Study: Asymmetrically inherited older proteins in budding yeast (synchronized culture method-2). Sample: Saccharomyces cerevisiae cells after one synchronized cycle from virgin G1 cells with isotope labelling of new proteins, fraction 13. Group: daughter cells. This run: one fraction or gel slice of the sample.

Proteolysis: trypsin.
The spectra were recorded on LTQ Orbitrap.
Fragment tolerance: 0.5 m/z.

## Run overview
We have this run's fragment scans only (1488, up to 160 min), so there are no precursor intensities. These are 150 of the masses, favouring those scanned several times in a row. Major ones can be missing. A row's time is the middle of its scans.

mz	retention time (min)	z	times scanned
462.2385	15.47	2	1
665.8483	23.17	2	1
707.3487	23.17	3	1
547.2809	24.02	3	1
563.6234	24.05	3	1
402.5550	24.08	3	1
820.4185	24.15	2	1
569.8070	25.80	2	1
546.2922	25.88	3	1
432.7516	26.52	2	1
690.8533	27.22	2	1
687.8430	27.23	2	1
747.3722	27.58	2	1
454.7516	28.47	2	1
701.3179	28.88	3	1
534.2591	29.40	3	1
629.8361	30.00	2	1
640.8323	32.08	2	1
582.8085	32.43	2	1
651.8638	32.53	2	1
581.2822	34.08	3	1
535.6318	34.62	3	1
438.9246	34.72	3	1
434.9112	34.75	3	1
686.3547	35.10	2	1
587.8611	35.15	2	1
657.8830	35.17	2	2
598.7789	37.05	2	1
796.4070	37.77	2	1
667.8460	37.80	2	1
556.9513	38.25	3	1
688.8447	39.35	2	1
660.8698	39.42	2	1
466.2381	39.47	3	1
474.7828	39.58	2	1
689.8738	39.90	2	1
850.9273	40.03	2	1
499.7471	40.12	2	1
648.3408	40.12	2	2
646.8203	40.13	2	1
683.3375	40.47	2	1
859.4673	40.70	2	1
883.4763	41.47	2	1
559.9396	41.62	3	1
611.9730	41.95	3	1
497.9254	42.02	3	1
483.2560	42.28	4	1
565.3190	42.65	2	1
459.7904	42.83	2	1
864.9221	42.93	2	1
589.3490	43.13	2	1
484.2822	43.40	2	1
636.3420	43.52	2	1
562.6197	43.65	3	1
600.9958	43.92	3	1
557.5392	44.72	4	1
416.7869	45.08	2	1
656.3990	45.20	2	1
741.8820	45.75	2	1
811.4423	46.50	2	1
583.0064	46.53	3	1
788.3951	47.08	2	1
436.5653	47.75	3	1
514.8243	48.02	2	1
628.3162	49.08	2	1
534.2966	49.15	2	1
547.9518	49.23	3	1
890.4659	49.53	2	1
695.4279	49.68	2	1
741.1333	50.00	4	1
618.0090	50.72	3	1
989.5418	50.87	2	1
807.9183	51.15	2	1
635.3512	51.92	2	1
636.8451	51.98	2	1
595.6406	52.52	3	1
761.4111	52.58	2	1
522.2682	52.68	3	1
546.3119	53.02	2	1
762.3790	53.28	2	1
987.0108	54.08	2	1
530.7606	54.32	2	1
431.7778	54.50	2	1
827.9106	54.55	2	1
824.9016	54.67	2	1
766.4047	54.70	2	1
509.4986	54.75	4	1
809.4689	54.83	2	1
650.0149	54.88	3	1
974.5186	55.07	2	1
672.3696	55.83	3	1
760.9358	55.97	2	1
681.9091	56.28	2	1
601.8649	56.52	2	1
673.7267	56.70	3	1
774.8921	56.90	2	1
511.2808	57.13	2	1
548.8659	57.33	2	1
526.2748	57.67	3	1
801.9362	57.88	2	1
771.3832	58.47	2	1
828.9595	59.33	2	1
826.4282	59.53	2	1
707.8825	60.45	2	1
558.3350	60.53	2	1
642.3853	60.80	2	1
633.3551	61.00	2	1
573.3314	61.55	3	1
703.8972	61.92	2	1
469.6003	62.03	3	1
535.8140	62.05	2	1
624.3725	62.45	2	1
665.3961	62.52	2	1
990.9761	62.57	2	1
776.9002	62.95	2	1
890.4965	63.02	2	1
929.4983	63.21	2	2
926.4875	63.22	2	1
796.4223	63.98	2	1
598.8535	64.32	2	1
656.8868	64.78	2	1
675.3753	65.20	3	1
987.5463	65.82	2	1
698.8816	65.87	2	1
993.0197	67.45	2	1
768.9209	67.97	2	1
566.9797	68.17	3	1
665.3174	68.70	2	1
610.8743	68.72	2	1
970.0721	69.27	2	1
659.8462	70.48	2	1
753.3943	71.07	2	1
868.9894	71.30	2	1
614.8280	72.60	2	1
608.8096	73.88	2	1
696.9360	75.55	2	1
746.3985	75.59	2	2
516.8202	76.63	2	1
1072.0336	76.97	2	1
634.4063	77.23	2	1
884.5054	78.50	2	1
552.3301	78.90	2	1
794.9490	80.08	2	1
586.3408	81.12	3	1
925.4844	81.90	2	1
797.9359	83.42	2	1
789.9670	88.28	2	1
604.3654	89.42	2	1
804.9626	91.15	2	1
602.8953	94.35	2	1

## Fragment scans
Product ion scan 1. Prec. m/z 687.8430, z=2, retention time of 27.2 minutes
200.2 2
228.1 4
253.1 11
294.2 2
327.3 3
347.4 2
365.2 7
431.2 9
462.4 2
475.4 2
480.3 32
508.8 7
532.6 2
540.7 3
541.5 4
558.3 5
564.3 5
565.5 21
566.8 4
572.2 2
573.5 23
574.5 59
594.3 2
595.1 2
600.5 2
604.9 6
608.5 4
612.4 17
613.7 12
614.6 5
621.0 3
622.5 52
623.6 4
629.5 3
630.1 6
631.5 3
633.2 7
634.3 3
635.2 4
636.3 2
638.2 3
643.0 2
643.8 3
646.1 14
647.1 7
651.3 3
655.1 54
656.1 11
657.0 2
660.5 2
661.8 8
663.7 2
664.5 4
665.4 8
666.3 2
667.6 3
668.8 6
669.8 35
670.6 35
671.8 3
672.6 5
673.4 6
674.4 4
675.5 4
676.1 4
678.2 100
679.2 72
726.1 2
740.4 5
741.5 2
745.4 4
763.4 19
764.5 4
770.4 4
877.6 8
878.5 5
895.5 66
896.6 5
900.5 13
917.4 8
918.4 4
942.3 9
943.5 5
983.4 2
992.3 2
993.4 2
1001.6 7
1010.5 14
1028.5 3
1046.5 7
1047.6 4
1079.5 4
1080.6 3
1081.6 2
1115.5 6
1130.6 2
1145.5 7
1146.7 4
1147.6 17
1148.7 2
Best hit: VQHDPSVHTNQL - high, 99%
Assigned peaks: a2 = 200.2 | b2 = 228.1 | b3 = 365.2 | b4 = 480.3 | y10-H2O++ = 565.5 | y10++ = 574.5 | y5-H2O = 594.3 | y5 = 612.4 | b11++ = 622.5 | b7-H2O = 745.4 | b7 = 763.4 | b7 iso1 = 764.5 | y8-H2O = 877.6 | y8 = 895.5 | y8 iso1 = 896.6 | b8 = 900.5 | b9-H2O = 983.4 | b9 = 1001.6 | y9 = 1010.5 | b10 = 1115.5 | y10 = 1147.6 | y10 iso1 = 1148.7

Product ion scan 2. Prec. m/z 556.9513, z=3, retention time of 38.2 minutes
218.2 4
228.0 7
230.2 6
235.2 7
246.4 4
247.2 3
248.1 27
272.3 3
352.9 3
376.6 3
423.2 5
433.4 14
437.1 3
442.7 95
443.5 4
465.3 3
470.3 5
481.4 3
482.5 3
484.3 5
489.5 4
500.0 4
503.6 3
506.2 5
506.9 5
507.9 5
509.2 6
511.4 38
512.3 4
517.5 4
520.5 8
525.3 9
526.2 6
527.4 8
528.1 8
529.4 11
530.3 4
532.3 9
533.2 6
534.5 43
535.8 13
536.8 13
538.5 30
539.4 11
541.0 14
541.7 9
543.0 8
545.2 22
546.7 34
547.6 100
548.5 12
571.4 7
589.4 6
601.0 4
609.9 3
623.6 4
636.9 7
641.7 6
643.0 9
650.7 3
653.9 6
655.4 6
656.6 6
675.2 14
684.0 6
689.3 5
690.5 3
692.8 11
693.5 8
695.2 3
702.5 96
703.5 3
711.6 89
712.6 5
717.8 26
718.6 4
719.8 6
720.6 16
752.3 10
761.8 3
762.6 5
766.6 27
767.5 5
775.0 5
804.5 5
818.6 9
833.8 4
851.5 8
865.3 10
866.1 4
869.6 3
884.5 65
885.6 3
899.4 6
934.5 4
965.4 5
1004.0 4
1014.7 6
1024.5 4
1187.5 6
Best hit: HPYAWPVTKPEDTK - high, 99%
Assigned peaks: y2 = 248.1 | y13+++ = 511.4 | b9++ = 541.0 | y10++ = 601.0 | b5 = 655.4 | b12-H2O++ = 702.5 | b12++ = 711.6 | y12++ = 717.8 | b6 = 752.3 | y13++ = 766.6 | y7 = 818.6 | b7 = 851.5

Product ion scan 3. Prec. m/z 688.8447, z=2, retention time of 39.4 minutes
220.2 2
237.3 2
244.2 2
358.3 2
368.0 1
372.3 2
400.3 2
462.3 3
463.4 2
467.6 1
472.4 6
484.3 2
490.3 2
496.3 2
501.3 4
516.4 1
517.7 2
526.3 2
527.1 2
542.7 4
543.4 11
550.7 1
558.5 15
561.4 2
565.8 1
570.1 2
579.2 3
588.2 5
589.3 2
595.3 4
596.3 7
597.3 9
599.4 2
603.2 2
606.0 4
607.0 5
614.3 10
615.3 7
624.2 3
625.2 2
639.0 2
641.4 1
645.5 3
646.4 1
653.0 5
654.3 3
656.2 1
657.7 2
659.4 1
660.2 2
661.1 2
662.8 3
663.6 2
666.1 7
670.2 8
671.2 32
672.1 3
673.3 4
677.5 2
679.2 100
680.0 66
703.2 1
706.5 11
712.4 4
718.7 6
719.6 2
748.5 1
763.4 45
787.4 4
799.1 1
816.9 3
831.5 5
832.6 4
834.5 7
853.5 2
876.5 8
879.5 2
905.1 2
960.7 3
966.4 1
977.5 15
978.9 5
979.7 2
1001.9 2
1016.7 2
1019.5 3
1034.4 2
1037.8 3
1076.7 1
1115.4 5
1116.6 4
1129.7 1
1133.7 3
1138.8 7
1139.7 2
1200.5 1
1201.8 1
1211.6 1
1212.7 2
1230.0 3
Best hit: GENVTLGYANNPK - high, 98%
Assigned peaks: a4 = 372.3 | y4 = 472.4 | b5-NH3 = 484.3 | b5 = 501.3 | y5-NH3 = 526.3 | y5 = 543.4 | b6-NH3 = 597.3 | b6 = 614.3 | b7-NH3 = 654.3 | b7 = 671.2 | b7 iso1 = 672.1 | y6 = 706.5 | y7 = 763.4 | b8 = 834.5 | y8 = 876.5 | y9 = 977.5 | b10 = 1019.5 | b11 = 1133.7

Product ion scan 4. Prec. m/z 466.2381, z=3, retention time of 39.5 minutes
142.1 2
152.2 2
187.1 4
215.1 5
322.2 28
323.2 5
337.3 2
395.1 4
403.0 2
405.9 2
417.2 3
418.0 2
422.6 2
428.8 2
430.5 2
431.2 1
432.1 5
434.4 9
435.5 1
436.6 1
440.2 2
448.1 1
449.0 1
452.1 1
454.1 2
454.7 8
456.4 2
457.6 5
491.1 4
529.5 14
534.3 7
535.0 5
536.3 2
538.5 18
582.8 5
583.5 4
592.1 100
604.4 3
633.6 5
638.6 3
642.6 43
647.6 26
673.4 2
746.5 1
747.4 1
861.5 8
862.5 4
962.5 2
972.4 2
Best hit: LTDSLGHHVDFR - high, 99%
Assigned peaks: a2 = 187.1 | b2 = 215.1 | y2 = 322.2 | y10+++ = 395.1 | b4 = 417.2 | y11+++ = 428.8 | y7++ = 434.4 | y8++ = 491.1 | b10-H2O++ = 529.5 | y9++ = 534.3 | b10++ = 538.5 | y10-H2O++ = 582.8 | y10++ = 592.1 | y11++ = 642.6 | b8 = 861.5 | b8 iso1 = 862.5 | y8-H2O = 962.5

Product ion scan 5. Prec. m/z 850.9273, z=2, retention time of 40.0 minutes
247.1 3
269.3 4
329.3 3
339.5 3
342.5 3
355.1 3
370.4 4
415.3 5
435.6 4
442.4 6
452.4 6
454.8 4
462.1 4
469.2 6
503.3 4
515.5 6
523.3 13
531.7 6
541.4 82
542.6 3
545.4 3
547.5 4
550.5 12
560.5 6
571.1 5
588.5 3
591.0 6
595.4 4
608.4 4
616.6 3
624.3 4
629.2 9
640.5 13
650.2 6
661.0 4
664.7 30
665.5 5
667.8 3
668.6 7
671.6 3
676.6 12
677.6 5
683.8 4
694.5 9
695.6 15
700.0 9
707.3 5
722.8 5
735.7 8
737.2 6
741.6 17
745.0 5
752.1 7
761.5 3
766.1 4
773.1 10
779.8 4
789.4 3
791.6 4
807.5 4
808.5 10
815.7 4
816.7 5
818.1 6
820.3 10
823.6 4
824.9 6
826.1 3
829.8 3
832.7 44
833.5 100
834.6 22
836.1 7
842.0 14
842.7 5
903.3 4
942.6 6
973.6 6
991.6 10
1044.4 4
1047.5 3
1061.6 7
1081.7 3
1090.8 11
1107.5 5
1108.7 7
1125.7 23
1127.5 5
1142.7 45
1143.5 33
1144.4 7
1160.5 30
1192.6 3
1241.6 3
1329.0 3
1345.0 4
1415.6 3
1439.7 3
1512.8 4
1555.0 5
Best hit: AVDSSNNASNTVPSPIK - high, 99%
Assigned peaks: b4-H2O = 355.1 | y5-H2O = 523.3 | y5 = 541.4 | y6 = 640.5 | y7 = 741.6 | prec-H2O++ = 842.0 | b11-NH3 = 1044.4 | b11 = 1061.6 | b12-H2O = 1142.7 | b12-H2O iso1 = 1143.5 | b12 = 1160.5 | y12 = 1241.6 | y15-H2O = 1512.8

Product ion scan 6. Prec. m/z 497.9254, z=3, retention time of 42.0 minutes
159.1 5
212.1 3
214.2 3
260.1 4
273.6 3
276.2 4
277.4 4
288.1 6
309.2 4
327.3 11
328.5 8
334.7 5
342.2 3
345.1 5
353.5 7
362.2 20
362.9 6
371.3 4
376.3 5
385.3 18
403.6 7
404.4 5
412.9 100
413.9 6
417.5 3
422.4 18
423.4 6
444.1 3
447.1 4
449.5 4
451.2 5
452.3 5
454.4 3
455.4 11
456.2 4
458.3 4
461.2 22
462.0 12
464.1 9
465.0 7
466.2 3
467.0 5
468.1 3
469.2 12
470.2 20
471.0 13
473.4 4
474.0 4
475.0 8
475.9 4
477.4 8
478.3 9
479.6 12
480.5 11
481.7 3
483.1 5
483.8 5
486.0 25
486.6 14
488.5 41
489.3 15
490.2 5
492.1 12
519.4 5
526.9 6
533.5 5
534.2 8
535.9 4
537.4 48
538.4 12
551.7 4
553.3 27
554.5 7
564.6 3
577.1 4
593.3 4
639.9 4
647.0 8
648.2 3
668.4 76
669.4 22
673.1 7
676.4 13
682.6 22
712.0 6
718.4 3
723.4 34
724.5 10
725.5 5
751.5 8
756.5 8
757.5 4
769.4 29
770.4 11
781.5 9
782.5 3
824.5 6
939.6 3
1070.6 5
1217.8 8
Best hit: GRIPEDTWDFKK - high, 99%
Assigned peaks: imm. W = 159.1 | b2 = 214.2 | b3-H2O = 309.2 | b3 = 327.3 | b6++ = 334.7 | y5++ = 362.2 | b7++ = 385.3 | y6++ = 412.9 | y3 = 422.4 | y3 iso1 = 423.4 | b8-H2O++ = 469.2 | y7++ = 470.2 | b8++ = 478.3 | prec-H2O+++ = 492.1 | b9++ = 535.9 | y4 = 537.4 | y4 iso1 = 538.4 | b5 = 553.3 | b5 iso1 = 554.5 | y10++ = 639.9 | b6 = 668.4 | b6 iso1 = 669.4 | y5 = 723.4 | y5 iso1 = 724.5 | b7-H2O = 751.5 | b7 = 769.4 | b7 iso1 = 770.4 | y6 = 824.5 | y7 = 939.6 | b9 = 1070.6

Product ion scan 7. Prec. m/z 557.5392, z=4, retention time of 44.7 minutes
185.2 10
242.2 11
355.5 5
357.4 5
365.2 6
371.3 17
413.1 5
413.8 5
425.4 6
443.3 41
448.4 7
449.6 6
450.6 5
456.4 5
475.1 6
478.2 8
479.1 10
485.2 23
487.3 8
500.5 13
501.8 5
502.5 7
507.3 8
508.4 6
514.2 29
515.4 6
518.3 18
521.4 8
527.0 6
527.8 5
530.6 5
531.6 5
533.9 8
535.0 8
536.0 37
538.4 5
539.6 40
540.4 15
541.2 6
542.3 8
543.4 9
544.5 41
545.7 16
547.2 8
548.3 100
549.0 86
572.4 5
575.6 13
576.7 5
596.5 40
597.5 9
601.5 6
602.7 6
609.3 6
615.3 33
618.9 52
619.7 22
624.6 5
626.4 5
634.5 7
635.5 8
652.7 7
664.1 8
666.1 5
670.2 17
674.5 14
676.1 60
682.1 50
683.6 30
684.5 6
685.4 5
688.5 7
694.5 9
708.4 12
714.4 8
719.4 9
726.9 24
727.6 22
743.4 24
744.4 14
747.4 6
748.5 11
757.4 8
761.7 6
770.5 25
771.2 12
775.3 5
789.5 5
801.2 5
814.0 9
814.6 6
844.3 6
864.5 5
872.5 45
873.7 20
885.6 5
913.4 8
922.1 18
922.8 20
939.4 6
Best hit: SPSIDTSSSESNSLHHVVPIK(+6) - high, 99%
Assigned peaks: b2 = 185.2 | y13+++ = 485.2 | b10-H2O++ = 487.3 | y14+++ = 514.2 | y9++ = 518.3 | b11++ = 539.6 | y5-H2O or y15+++ = 543.4 | y10++ = 575.6 | b12++ = 596.5 | y17+++ = 615.3 | y11++ = 618.9 | y19+++ = 682.1 | y12++ = 683.6 | y13++ = 726.9 | b8-H2O = 757.4 | y14++ = 770.5 | b8 = 775.3 | y15++ = 814.0 | y16++ = 864.5 | y17++ = 922.1

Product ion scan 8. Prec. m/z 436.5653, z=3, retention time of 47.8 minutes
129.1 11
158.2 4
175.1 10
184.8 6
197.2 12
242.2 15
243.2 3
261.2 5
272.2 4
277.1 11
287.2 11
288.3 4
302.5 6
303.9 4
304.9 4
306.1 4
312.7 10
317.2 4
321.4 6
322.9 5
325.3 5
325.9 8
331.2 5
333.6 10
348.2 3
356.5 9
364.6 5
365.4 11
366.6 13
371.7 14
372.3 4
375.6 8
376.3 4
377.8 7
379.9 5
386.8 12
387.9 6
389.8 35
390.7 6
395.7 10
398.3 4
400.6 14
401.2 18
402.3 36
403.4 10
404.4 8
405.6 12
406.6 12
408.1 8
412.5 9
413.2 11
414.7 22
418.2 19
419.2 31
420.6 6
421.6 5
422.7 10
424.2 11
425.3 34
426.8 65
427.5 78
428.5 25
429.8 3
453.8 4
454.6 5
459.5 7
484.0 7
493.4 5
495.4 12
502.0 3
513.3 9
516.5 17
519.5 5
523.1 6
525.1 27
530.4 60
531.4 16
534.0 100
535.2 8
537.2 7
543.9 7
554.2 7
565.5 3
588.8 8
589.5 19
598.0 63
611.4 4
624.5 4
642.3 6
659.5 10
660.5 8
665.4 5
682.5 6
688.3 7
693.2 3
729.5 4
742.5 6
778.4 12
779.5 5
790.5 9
Best hit: IKFEMEQNLR - high, 99%
Assigned peaks: y1 = 175.1 | b2 = 242.2 | b6++ = 389.8 | y6++ = 395.7 | y3 = 402.3 | y3 iso1 = 403.4 | y4-NH3 = 513.3 | y4 = 530.4 | y4 iso1 = 531.4 | y8++ = 534.0 | y9++ = 598.0 | y5 = 659.5 | b6 = 778.4 | b6 iso1 = 779.5 | y6 = 790.5

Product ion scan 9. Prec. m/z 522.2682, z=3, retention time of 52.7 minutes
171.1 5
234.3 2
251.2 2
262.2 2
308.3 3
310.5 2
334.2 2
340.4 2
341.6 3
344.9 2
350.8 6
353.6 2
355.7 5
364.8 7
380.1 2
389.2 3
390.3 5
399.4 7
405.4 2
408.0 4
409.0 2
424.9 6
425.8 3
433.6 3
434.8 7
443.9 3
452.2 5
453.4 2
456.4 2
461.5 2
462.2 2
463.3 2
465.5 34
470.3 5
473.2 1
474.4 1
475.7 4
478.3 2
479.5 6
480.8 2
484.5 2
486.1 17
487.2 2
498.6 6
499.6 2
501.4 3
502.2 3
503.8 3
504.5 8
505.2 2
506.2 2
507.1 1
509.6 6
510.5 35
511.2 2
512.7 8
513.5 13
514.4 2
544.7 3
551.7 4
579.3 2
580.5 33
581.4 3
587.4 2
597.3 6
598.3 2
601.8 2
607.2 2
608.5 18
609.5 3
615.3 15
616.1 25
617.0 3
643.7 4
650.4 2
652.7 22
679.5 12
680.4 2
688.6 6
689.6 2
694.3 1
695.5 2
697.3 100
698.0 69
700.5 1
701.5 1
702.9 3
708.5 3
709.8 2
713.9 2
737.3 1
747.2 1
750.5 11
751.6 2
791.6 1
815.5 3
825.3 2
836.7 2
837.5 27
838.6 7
Best hit: C(cam)TTDHISAAGVWLK(+6) - high, 99%
Assigned peaks: y3 = 452.2 | y3 iso1 = 453.4 | b5-H2O = 597.3 | b5-H2O iso1 = 598.3 | y5 = 608.5 | y5 iso1 = 609.5 | b5 = 615.3 | y12++ = 652.7 | y6 = 679.5 | y6 iso1 = 680.4 | b13-H2O++ = 698.0 | y13++ = 702.9 | y7 = 750.5 | y7 iso1 = 751.6 | y8 = 837.5 | y8 iso1 = 838.6

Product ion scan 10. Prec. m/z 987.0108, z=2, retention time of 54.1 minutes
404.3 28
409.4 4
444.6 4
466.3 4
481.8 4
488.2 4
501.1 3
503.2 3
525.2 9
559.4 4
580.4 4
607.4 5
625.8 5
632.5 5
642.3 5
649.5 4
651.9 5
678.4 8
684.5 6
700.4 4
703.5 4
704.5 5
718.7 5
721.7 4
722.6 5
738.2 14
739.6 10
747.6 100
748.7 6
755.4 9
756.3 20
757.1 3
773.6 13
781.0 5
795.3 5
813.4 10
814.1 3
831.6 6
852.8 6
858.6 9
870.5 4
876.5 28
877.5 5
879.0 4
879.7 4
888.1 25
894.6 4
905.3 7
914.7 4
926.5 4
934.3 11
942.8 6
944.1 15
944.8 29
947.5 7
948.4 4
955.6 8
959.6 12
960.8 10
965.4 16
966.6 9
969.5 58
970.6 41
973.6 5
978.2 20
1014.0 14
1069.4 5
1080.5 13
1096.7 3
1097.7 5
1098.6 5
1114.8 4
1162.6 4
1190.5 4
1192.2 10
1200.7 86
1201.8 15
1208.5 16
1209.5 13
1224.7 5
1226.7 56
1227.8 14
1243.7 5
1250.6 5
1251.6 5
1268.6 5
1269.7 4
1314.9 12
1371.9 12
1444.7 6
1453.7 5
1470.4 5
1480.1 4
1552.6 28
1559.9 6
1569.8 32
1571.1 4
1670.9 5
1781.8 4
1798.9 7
Best hit: VVTNSTGNPINEPFVTQR - high, 99%
Assigned peaks: y3 = 404.3 | y4 = 503.2 | y5-H2O = 632.5 | b7-NH3 = 642.3 | y6 = 747.6 | y6 iso1 = 748.7 | b8-H2O = 755.4 | b8-NH3 = 756.3 | b8-NH3 iso1 = 757.1 | b8 = 773.6 | b9 = 870.5 | y7 = 876.5 | y7 iso1 = 877.5 | y16++ = 888.1 | a10 = 955.6 | y8-NH3 = 973.6 | prec-H2O++ = 978.2 | b11-NH3 = 1080.5 | b11 = 1097.7 | y10 = 1200.7 | y10 iso1 = 1201.8 | b12 = 1226.7 | b12 iso1 = 1227.8 | y11 = 1314.9 | y12 = 1371.9 | b14-NH3 = 1453.7 | y14 = 1559.9 | b15 = 1569.8 | b16 = 1670.9 | b17 = 1798.9

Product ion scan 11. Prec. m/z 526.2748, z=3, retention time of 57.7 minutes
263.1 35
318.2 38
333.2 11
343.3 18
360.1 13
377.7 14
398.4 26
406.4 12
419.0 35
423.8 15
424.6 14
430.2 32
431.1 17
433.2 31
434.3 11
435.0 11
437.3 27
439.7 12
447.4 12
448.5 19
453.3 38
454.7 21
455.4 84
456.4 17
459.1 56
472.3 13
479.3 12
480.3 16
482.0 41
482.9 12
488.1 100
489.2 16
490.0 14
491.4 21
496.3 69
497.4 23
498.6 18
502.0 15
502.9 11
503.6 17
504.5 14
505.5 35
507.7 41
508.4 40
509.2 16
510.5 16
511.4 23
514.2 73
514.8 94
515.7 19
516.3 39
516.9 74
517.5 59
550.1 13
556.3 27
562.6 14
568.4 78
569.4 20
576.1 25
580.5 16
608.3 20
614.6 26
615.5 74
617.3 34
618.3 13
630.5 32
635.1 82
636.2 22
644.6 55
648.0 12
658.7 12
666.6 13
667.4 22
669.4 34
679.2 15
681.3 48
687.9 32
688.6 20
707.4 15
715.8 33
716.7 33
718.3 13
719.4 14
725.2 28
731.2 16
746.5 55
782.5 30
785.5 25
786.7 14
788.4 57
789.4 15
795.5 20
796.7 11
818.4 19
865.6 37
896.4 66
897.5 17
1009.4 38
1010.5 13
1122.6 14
Best hit: DSSHELLNILHGNK - high, 99%
Assigned peaks: y3 = 318.2 | y7++ = 398.4 | y11+++ = 430.2 | y8++ = 454.7 | y4 = 455.4 | y4 iso1 = 456.4 | y12+++ = 459.1 | y13+++ = 488.1 | b9++ = 505.5 | y9++ = 511.4 | b5 = 556.3 | y5 = 568.4 | y5 iso1 = 569.4 | y10++ = 576.1 | b11++ = 630.5 | y11++ = 644.6 | b6 = 669.4 | y6 = 681.3 | y12++ = 687.9 | b13++ = 715.8 | b7 = 782.5 | y7 = 795.5 | y7 iso1 = 796.7 | b8 = 896.4 | b8 iso1 = 897.5 | b9 = 1009.4 | b9 iso1 = 1010.5 | b10 = 1122.6

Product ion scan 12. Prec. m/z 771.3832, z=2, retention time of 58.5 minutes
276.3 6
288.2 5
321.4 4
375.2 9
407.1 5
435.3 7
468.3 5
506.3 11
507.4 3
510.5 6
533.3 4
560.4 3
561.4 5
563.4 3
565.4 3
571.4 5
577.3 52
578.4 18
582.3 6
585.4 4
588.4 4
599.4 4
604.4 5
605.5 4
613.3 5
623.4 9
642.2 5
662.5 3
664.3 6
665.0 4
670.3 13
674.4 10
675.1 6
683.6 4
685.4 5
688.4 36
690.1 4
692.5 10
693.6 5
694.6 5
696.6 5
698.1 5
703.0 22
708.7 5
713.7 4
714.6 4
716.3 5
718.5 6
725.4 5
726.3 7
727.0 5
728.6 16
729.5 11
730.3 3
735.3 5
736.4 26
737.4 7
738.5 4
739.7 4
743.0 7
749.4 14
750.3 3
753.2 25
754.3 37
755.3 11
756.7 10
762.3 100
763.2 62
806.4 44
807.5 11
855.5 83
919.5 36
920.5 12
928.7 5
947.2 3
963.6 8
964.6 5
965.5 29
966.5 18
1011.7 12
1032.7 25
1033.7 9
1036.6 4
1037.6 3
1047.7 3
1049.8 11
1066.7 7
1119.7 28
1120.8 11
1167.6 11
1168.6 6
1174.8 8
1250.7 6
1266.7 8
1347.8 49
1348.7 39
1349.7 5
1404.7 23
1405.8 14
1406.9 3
Best hit: HGPMSLINDAMVTR - high, 99%
Assigned peaks: y2 = 276.3 | y3 = 375.2 | y4 = 506.3 | y4 iso1 = 507.4 | y5 = 577.3 | y5 iso1 = 578.4 | b6 = 623.4 | y6-H2O or y12++ = 674.4 | y6 = 692.5 | y6 iso1 = 693.6 | y13++ = 703.0 | b7 = 736.4 | b7 iso1 = 737.4 | prec-H2O++ = 762.3 | y7 = 806.4 | y7 iso1 = 807.5 | y8 = 919.5 | y8 iso1 = 920.5 | b9 = 965.5 | b9 iso1 = 966.5 | y9 = 1032.7 | y9 iso1 = 1033.7 | b10 = 1036.6 | b10 iso1 = 1037.6 | y10 = 1119.7 | y10 iso1 = 1120.8 | b11 = 1167.6 | b11 iso1 = 1168.6 | y11 = 1250.7 | b12 = 1266.7 | y12 = 1347.8 | y12 iso1 = 1348.7 | y13 = 1404.7 | y13 iso1 = 1405.8

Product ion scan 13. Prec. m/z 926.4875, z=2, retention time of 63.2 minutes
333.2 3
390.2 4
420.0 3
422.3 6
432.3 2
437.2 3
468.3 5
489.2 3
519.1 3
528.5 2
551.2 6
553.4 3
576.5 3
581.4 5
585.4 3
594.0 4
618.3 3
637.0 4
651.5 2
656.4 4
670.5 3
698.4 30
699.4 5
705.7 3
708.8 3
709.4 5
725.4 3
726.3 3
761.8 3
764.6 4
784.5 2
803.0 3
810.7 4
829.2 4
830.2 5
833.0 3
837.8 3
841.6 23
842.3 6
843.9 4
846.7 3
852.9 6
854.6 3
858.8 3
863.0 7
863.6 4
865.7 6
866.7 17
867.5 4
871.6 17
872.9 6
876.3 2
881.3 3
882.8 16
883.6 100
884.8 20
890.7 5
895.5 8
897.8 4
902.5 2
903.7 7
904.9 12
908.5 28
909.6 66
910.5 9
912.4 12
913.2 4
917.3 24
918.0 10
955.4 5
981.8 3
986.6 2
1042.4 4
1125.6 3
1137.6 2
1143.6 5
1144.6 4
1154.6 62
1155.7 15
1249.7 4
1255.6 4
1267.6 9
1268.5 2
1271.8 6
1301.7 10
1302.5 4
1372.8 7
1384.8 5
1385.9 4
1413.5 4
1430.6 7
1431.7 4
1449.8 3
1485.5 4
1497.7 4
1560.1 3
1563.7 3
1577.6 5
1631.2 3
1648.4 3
Best hit: VAPVLAFPADGPNNTVGGR - high, 98%
Assigned peaks: y5 = 489.2 | y6-H2O = 585.4 | a7 = 670.5 | b7 = 698.4 | y17++ = 841.6 | y9-NH3 = 854.6 | b9 = 866.7 | b9 iso1 = 867.5 | y9 = 871.6 | prec-H2O++ = 917.3 | b10 = 981.8 | y10 = 986.6 | y12-NH3 = 1137.6 | y12 = 1154.6 | y12 iso1 = 1155.7 | b13 = 1249.7 | y13 = 1301.7 | y13 iso1 = 1302.5 | y14 = 1372.8

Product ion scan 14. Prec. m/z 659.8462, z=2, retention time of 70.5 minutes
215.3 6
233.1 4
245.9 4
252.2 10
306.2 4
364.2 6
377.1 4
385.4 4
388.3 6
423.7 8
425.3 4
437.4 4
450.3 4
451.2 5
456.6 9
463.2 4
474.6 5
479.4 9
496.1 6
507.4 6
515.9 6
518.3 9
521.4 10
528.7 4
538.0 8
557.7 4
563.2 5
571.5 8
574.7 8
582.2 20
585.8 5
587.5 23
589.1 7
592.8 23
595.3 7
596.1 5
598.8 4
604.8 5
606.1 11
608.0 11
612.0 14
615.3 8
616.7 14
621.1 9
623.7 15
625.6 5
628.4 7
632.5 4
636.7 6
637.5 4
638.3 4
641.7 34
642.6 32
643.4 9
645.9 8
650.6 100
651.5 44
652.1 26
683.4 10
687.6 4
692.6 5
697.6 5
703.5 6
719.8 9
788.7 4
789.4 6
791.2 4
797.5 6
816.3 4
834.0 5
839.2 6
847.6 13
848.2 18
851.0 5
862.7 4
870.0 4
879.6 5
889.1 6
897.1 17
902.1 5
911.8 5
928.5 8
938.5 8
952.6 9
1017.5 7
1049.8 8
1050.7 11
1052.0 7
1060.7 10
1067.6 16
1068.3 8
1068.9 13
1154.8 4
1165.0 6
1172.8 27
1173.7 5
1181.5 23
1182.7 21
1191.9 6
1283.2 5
Best hit: HNDSMFLTLLK - high, 98%
Assigned peaks: b2 = 252.2 | y4 = 474.6 | y5 = 587.5 | prec-H2O++ = 650.6 | y7-H2O = 847.6 | b8-H2O = 928.5 | y8 = 952.6 | y9-NH3 = 1050.7 | y9 = 1067.6 | b10 = 1172.8 | b10 iso1 = 1173.7 | y10 = 1181.5 | y10 iso1 = 1182.7

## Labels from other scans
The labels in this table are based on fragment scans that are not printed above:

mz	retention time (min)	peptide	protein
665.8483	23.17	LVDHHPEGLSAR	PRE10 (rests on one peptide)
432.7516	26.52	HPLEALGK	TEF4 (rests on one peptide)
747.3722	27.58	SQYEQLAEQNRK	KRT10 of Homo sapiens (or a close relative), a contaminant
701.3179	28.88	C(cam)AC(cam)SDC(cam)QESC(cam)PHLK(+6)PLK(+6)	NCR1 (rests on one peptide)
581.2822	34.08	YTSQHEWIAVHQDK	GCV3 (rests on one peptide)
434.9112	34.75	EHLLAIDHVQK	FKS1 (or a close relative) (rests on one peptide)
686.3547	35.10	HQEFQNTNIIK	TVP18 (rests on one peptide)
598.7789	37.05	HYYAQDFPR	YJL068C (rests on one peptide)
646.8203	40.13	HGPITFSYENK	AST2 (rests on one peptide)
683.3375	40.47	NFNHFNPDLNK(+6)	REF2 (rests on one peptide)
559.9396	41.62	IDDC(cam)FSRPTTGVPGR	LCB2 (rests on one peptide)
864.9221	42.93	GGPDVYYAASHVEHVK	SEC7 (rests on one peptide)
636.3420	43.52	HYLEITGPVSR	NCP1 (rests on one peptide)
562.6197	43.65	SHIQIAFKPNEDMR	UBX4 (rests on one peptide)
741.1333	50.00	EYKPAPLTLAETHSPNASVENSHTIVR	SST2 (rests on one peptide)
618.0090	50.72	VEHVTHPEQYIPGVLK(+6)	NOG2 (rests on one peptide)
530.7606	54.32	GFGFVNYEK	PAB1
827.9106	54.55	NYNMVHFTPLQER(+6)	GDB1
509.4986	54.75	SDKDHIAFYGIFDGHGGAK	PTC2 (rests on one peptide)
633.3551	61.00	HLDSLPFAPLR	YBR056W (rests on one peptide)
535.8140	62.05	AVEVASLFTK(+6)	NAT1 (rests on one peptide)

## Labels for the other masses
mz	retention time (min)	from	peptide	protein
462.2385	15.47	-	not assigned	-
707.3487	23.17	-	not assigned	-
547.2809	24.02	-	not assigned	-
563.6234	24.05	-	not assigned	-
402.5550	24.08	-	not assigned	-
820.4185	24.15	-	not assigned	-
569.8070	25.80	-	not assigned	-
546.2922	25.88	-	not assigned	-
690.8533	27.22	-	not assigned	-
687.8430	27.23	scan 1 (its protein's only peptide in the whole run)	VQHDPSVHTNQL	MAE1 (rests on one peptide)
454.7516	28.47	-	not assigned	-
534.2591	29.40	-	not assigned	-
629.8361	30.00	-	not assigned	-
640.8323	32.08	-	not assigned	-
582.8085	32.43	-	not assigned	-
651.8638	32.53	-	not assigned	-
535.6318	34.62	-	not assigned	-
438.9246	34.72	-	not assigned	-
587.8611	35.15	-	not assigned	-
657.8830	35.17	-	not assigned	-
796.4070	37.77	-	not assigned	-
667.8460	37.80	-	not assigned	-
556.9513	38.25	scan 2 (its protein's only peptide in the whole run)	HPYAWPVTKPEDTK	ZWF1 (rests on one peptide)
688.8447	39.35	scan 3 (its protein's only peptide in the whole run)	GENVTLGYANNPK	PCS60 (rests on one peptide)
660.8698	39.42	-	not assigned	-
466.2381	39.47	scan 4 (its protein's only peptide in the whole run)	LTDSLGHHVDFR	HSP78 (rests on one peptide)
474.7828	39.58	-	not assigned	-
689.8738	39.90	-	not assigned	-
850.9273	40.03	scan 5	AVDSSNNASNTVPSPIK	TFG1
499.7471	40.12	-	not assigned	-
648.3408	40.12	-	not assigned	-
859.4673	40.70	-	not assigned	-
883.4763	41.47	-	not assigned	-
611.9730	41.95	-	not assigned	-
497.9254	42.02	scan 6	GRIPEDTWDFKK	PDA1
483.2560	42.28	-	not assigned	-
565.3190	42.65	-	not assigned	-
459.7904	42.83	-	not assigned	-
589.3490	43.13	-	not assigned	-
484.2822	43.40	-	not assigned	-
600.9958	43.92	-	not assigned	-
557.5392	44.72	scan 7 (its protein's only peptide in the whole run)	SPSIDTSSSESNSLHHVVPIK(+6)	TY1B-ER2 (or a close relative) (rests on one peptide)
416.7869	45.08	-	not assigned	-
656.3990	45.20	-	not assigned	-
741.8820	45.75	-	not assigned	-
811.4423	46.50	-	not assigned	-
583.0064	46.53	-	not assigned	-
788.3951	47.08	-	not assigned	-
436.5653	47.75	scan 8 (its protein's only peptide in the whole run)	IKFEMEQNLR	KRT9 of Homo sapiens (or a close relative), a contaminant (rests on one peptide)
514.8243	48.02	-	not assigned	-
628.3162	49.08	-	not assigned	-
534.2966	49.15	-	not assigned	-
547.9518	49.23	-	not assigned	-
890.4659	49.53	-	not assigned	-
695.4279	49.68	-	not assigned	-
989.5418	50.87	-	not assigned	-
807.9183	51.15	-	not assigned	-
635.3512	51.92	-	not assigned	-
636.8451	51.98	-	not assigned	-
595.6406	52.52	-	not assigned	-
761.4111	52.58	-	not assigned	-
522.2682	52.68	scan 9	C(cam)TTDHISAAGVWLK(+6)	ACO2
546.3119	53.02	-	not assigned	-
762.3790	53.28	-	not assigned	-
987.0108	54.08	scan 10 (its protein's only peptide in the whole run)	VVTNSTGNPINEPFVTQR	CTA1 (rests on one peptide)
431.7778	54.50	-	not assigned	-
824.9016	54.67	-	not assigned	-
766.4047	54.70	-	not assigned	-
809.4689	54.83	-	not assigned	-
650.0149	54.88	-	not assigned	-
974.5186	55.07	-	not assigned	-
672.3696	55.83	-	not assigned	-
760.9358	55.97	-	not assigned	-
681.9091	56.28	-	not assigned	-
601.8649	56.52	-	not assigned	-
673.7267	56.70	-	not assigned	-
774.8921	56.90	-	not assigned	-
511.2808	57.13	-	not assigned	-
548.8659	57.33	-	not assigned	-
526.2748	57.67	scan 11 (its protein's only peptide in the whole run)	DSSHELLNILHGNK	DCP2 (rests on one peptide)
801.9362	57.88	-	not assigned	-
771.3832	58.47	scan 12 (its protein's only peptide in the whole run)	HGPMSLINDAMVTR	SMD2 (rests on one peptide)
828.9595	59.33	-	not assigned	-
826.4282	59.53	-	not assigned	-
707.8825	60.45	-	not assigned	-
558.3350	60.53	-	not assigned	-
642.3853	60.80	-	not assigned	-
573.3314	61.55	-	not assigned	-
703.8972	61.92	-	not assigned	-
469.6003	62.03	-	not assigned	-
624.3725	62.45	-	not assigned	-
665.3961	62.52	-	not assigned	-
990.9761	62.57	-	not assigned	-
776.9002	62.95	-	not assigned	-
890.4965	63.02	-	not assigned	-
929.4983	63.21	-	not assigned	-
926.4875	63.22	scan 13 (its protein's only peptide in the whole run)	VAPVLAFPADGPNNTVGGR	YHR097C (rests on one peptide)
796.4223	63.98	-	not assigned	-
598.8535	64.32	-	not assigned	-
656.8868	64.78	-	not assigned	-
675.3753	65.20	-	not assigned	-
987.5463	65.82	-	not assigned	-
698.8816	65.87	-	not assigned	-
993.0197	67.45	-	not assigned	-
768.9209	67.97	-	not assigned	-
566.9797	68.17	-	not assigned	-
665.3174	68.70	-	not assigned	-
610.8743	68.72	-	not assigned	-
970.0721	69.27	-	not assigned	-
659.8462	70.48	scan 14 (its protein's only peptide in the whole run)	HNDSMFLTLLK	VAC14 (rests on one peptide)
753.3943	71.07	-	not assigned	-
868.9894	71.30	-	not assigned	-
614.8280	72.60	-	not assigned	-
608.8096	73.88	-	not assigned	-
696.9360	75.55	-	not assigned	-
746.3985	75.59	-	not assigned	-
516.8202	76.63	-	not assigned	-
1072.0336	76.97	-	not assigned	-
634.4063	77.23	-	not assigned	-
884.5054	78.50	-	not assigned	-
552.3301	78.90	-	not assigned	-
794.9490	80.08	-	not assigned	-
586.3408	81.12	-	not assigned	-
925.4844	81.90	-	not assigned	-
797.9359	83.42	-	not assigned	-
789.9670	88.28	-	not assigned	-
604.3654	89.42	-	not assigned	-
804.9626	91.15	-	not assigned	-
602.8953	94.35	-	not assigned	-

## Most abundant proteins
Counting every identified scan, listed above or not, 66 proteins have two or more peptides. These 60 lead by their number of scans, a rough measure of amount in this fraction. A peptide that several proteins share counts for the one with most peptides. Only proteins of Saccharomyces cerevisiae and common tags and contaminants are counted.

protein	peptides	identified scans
Enolase 2 (ENO2, P00925)	5	51
Pyruvate decarboxylase isozyme 1 (PDC1, P06169)	2	33
Phosphoglycerate kinase (PGK1, P00560)	2	26
Ribosome-associated molecular chaperone SSB2 (SSB2, P40150)	5	16
Fructose-bisphosphate aldolase (FBA1, P14540)	2	15
ATP-dependent molecular chaperone HSC82 (HSC82, P15108)	3	10
Small ribosomal subunit protein eS19A (RPS19A, P07280) (or a close relative)	2	8
Elongation factor 2 (EFT1, P32324)	5	7
Elongation factor 1-alpha (TEF1, P02994)	2	7
Fatty acid synthase subunit alpha (FAS2, P19097)	4	6
Pyruvate kinase 1 (CDC19, P00549)	4	5
Keratin, type I cytoskeletal 10 (KRT10, P13645, Homo sapiens), a common contaminant	4	5
Keratin, type II cytoskeletal 1 (KRT1, P04264, Homo sapiens), a common contaminant	4	5
UTP--glucose-1-phosphate uridylyltransferase (UGP1, P32861)	3	5
Large ribosomal subunit protein uL14A (RPL23A, P0CX41)	2	5
Heat shock protein 104 (HSP104, P31539)	4	4
Adenosylhomocysteinase (SAH1, P39954)	3	4
5-methyltetrahydropteroyltriglutamate--homocysteine methyltransferase (MET6, P05694)	3	4
Homocitrate dehydratase, mitochondrial (ACO2, P39533)	2	4
Uncharacterized protein YNL134C (YNL134C, P53912)	2	4
Small ribosomal subunit protein uS3 (RPS3, P05750)	3	3
ATP-dependent 6-phosphofructokinase subunit alpha (PFK1, P16861)	3	3
Pyruvate dehydrogenase E1 component subunit alpha, mitochondrial (PDA1, P16387)	3	3
Multifunctional protein URA2 (URA2, P07259)	3	3
Vacuolar protein sorting/targeting protein VPS10 (PEP1, P32319)	2	3
NADP-dependent alcohol dehydrogenase 6 (ADH6, Q04894)	2	3
V-type proton ATPase subunit B (VMA2, P16140)	2	3
Glycogen debranching enzyme (GDB1, Q06625)	2	3
Alcohol dehydrogenase 1 (ADH1, P00330)	2	3
Peroxiredoxin TSA1 (TSA1, P34760)	2	3
Large ribosomal subunit protein uL11A (RPL12A, P0CX53)	2	3
Citrate synthase, mitochondrial (CIT1, P00890)	2	3
Fatty acid synthase subunit beta (FAS1, P07149)	2	3
Glutaredoxin-2 (GRX2, P17695)	2	3
Acetyl-CoA carboxylase (ACC1, Q00955)	2	2
Eukaryotic translation initiation factor 3 subunit I (TIF34, P40217)	2	2
Nucleolar protein 56 (NOP56, Q12460)	2	2
Heat shock protein SSA1 (SSA1, P10591) (or a close relative)	2	2
Transcription initiation factor IIF subunit alpha (TFG1, P41895)	2	2
Chorismate synthase ARO2 (ARO2, P28777)	2	2
Asparagine synthetase [glutamine-hydrolyzing] 2 (ASN2, P49090)	2	2
Protein BMH1 (BMH1, P29311)	2	2
Flavohemoprotein (YHB1, P39676)	2	2
Glutathione reductase (GLR1, P41921)	2	2
2-oxoglutarate dehydrogenase, mitochondrial (KGD1, P20967)	2	2
Small ribosomal subunit protein eS21A (RPS21A, P0C0V8) (or a close relative)	2	2
Lysine--tRNA ligase, cytoplasmic (KRS1, P15180)	2	2
Heat shock protein 26 (HSP26, P15992)	2	2
Importin subunit beta-4 (KAP123, P40069)	2	2
Pleiotropic ABC efflux transporter of multiple drugs (PDR5, P33302)	2	2
Transaldolase (TAL1, P15019)	2	2
Hexokinase-2 (HXK2, P04807)	2	2
Glutamate synthase [NADH] (GLT1, Q12680)	2	2
Ketol-acid reductoisomerase, mitochondrial (ILV5, P06168)	2	2
Leucine--tRNA ligase, cytoplasmic (CDC60, P26637)	2	2
Exportin-1 (CRM1, P30822)	2	2
Glycerol-3-phosphate dehydrogenase [NAD(+)] 1 (GPD1, Q00055)	2	2
Ornithine aminotransferase (CAR2, P07991)	2	2
Polyadenylate-binding protein, cytoplasmic and nuclear (PAB1, P04147)	2	2
Large ribosomal subunit protein uL30B (RPL7B, Q12213) (or a close relative)	2	2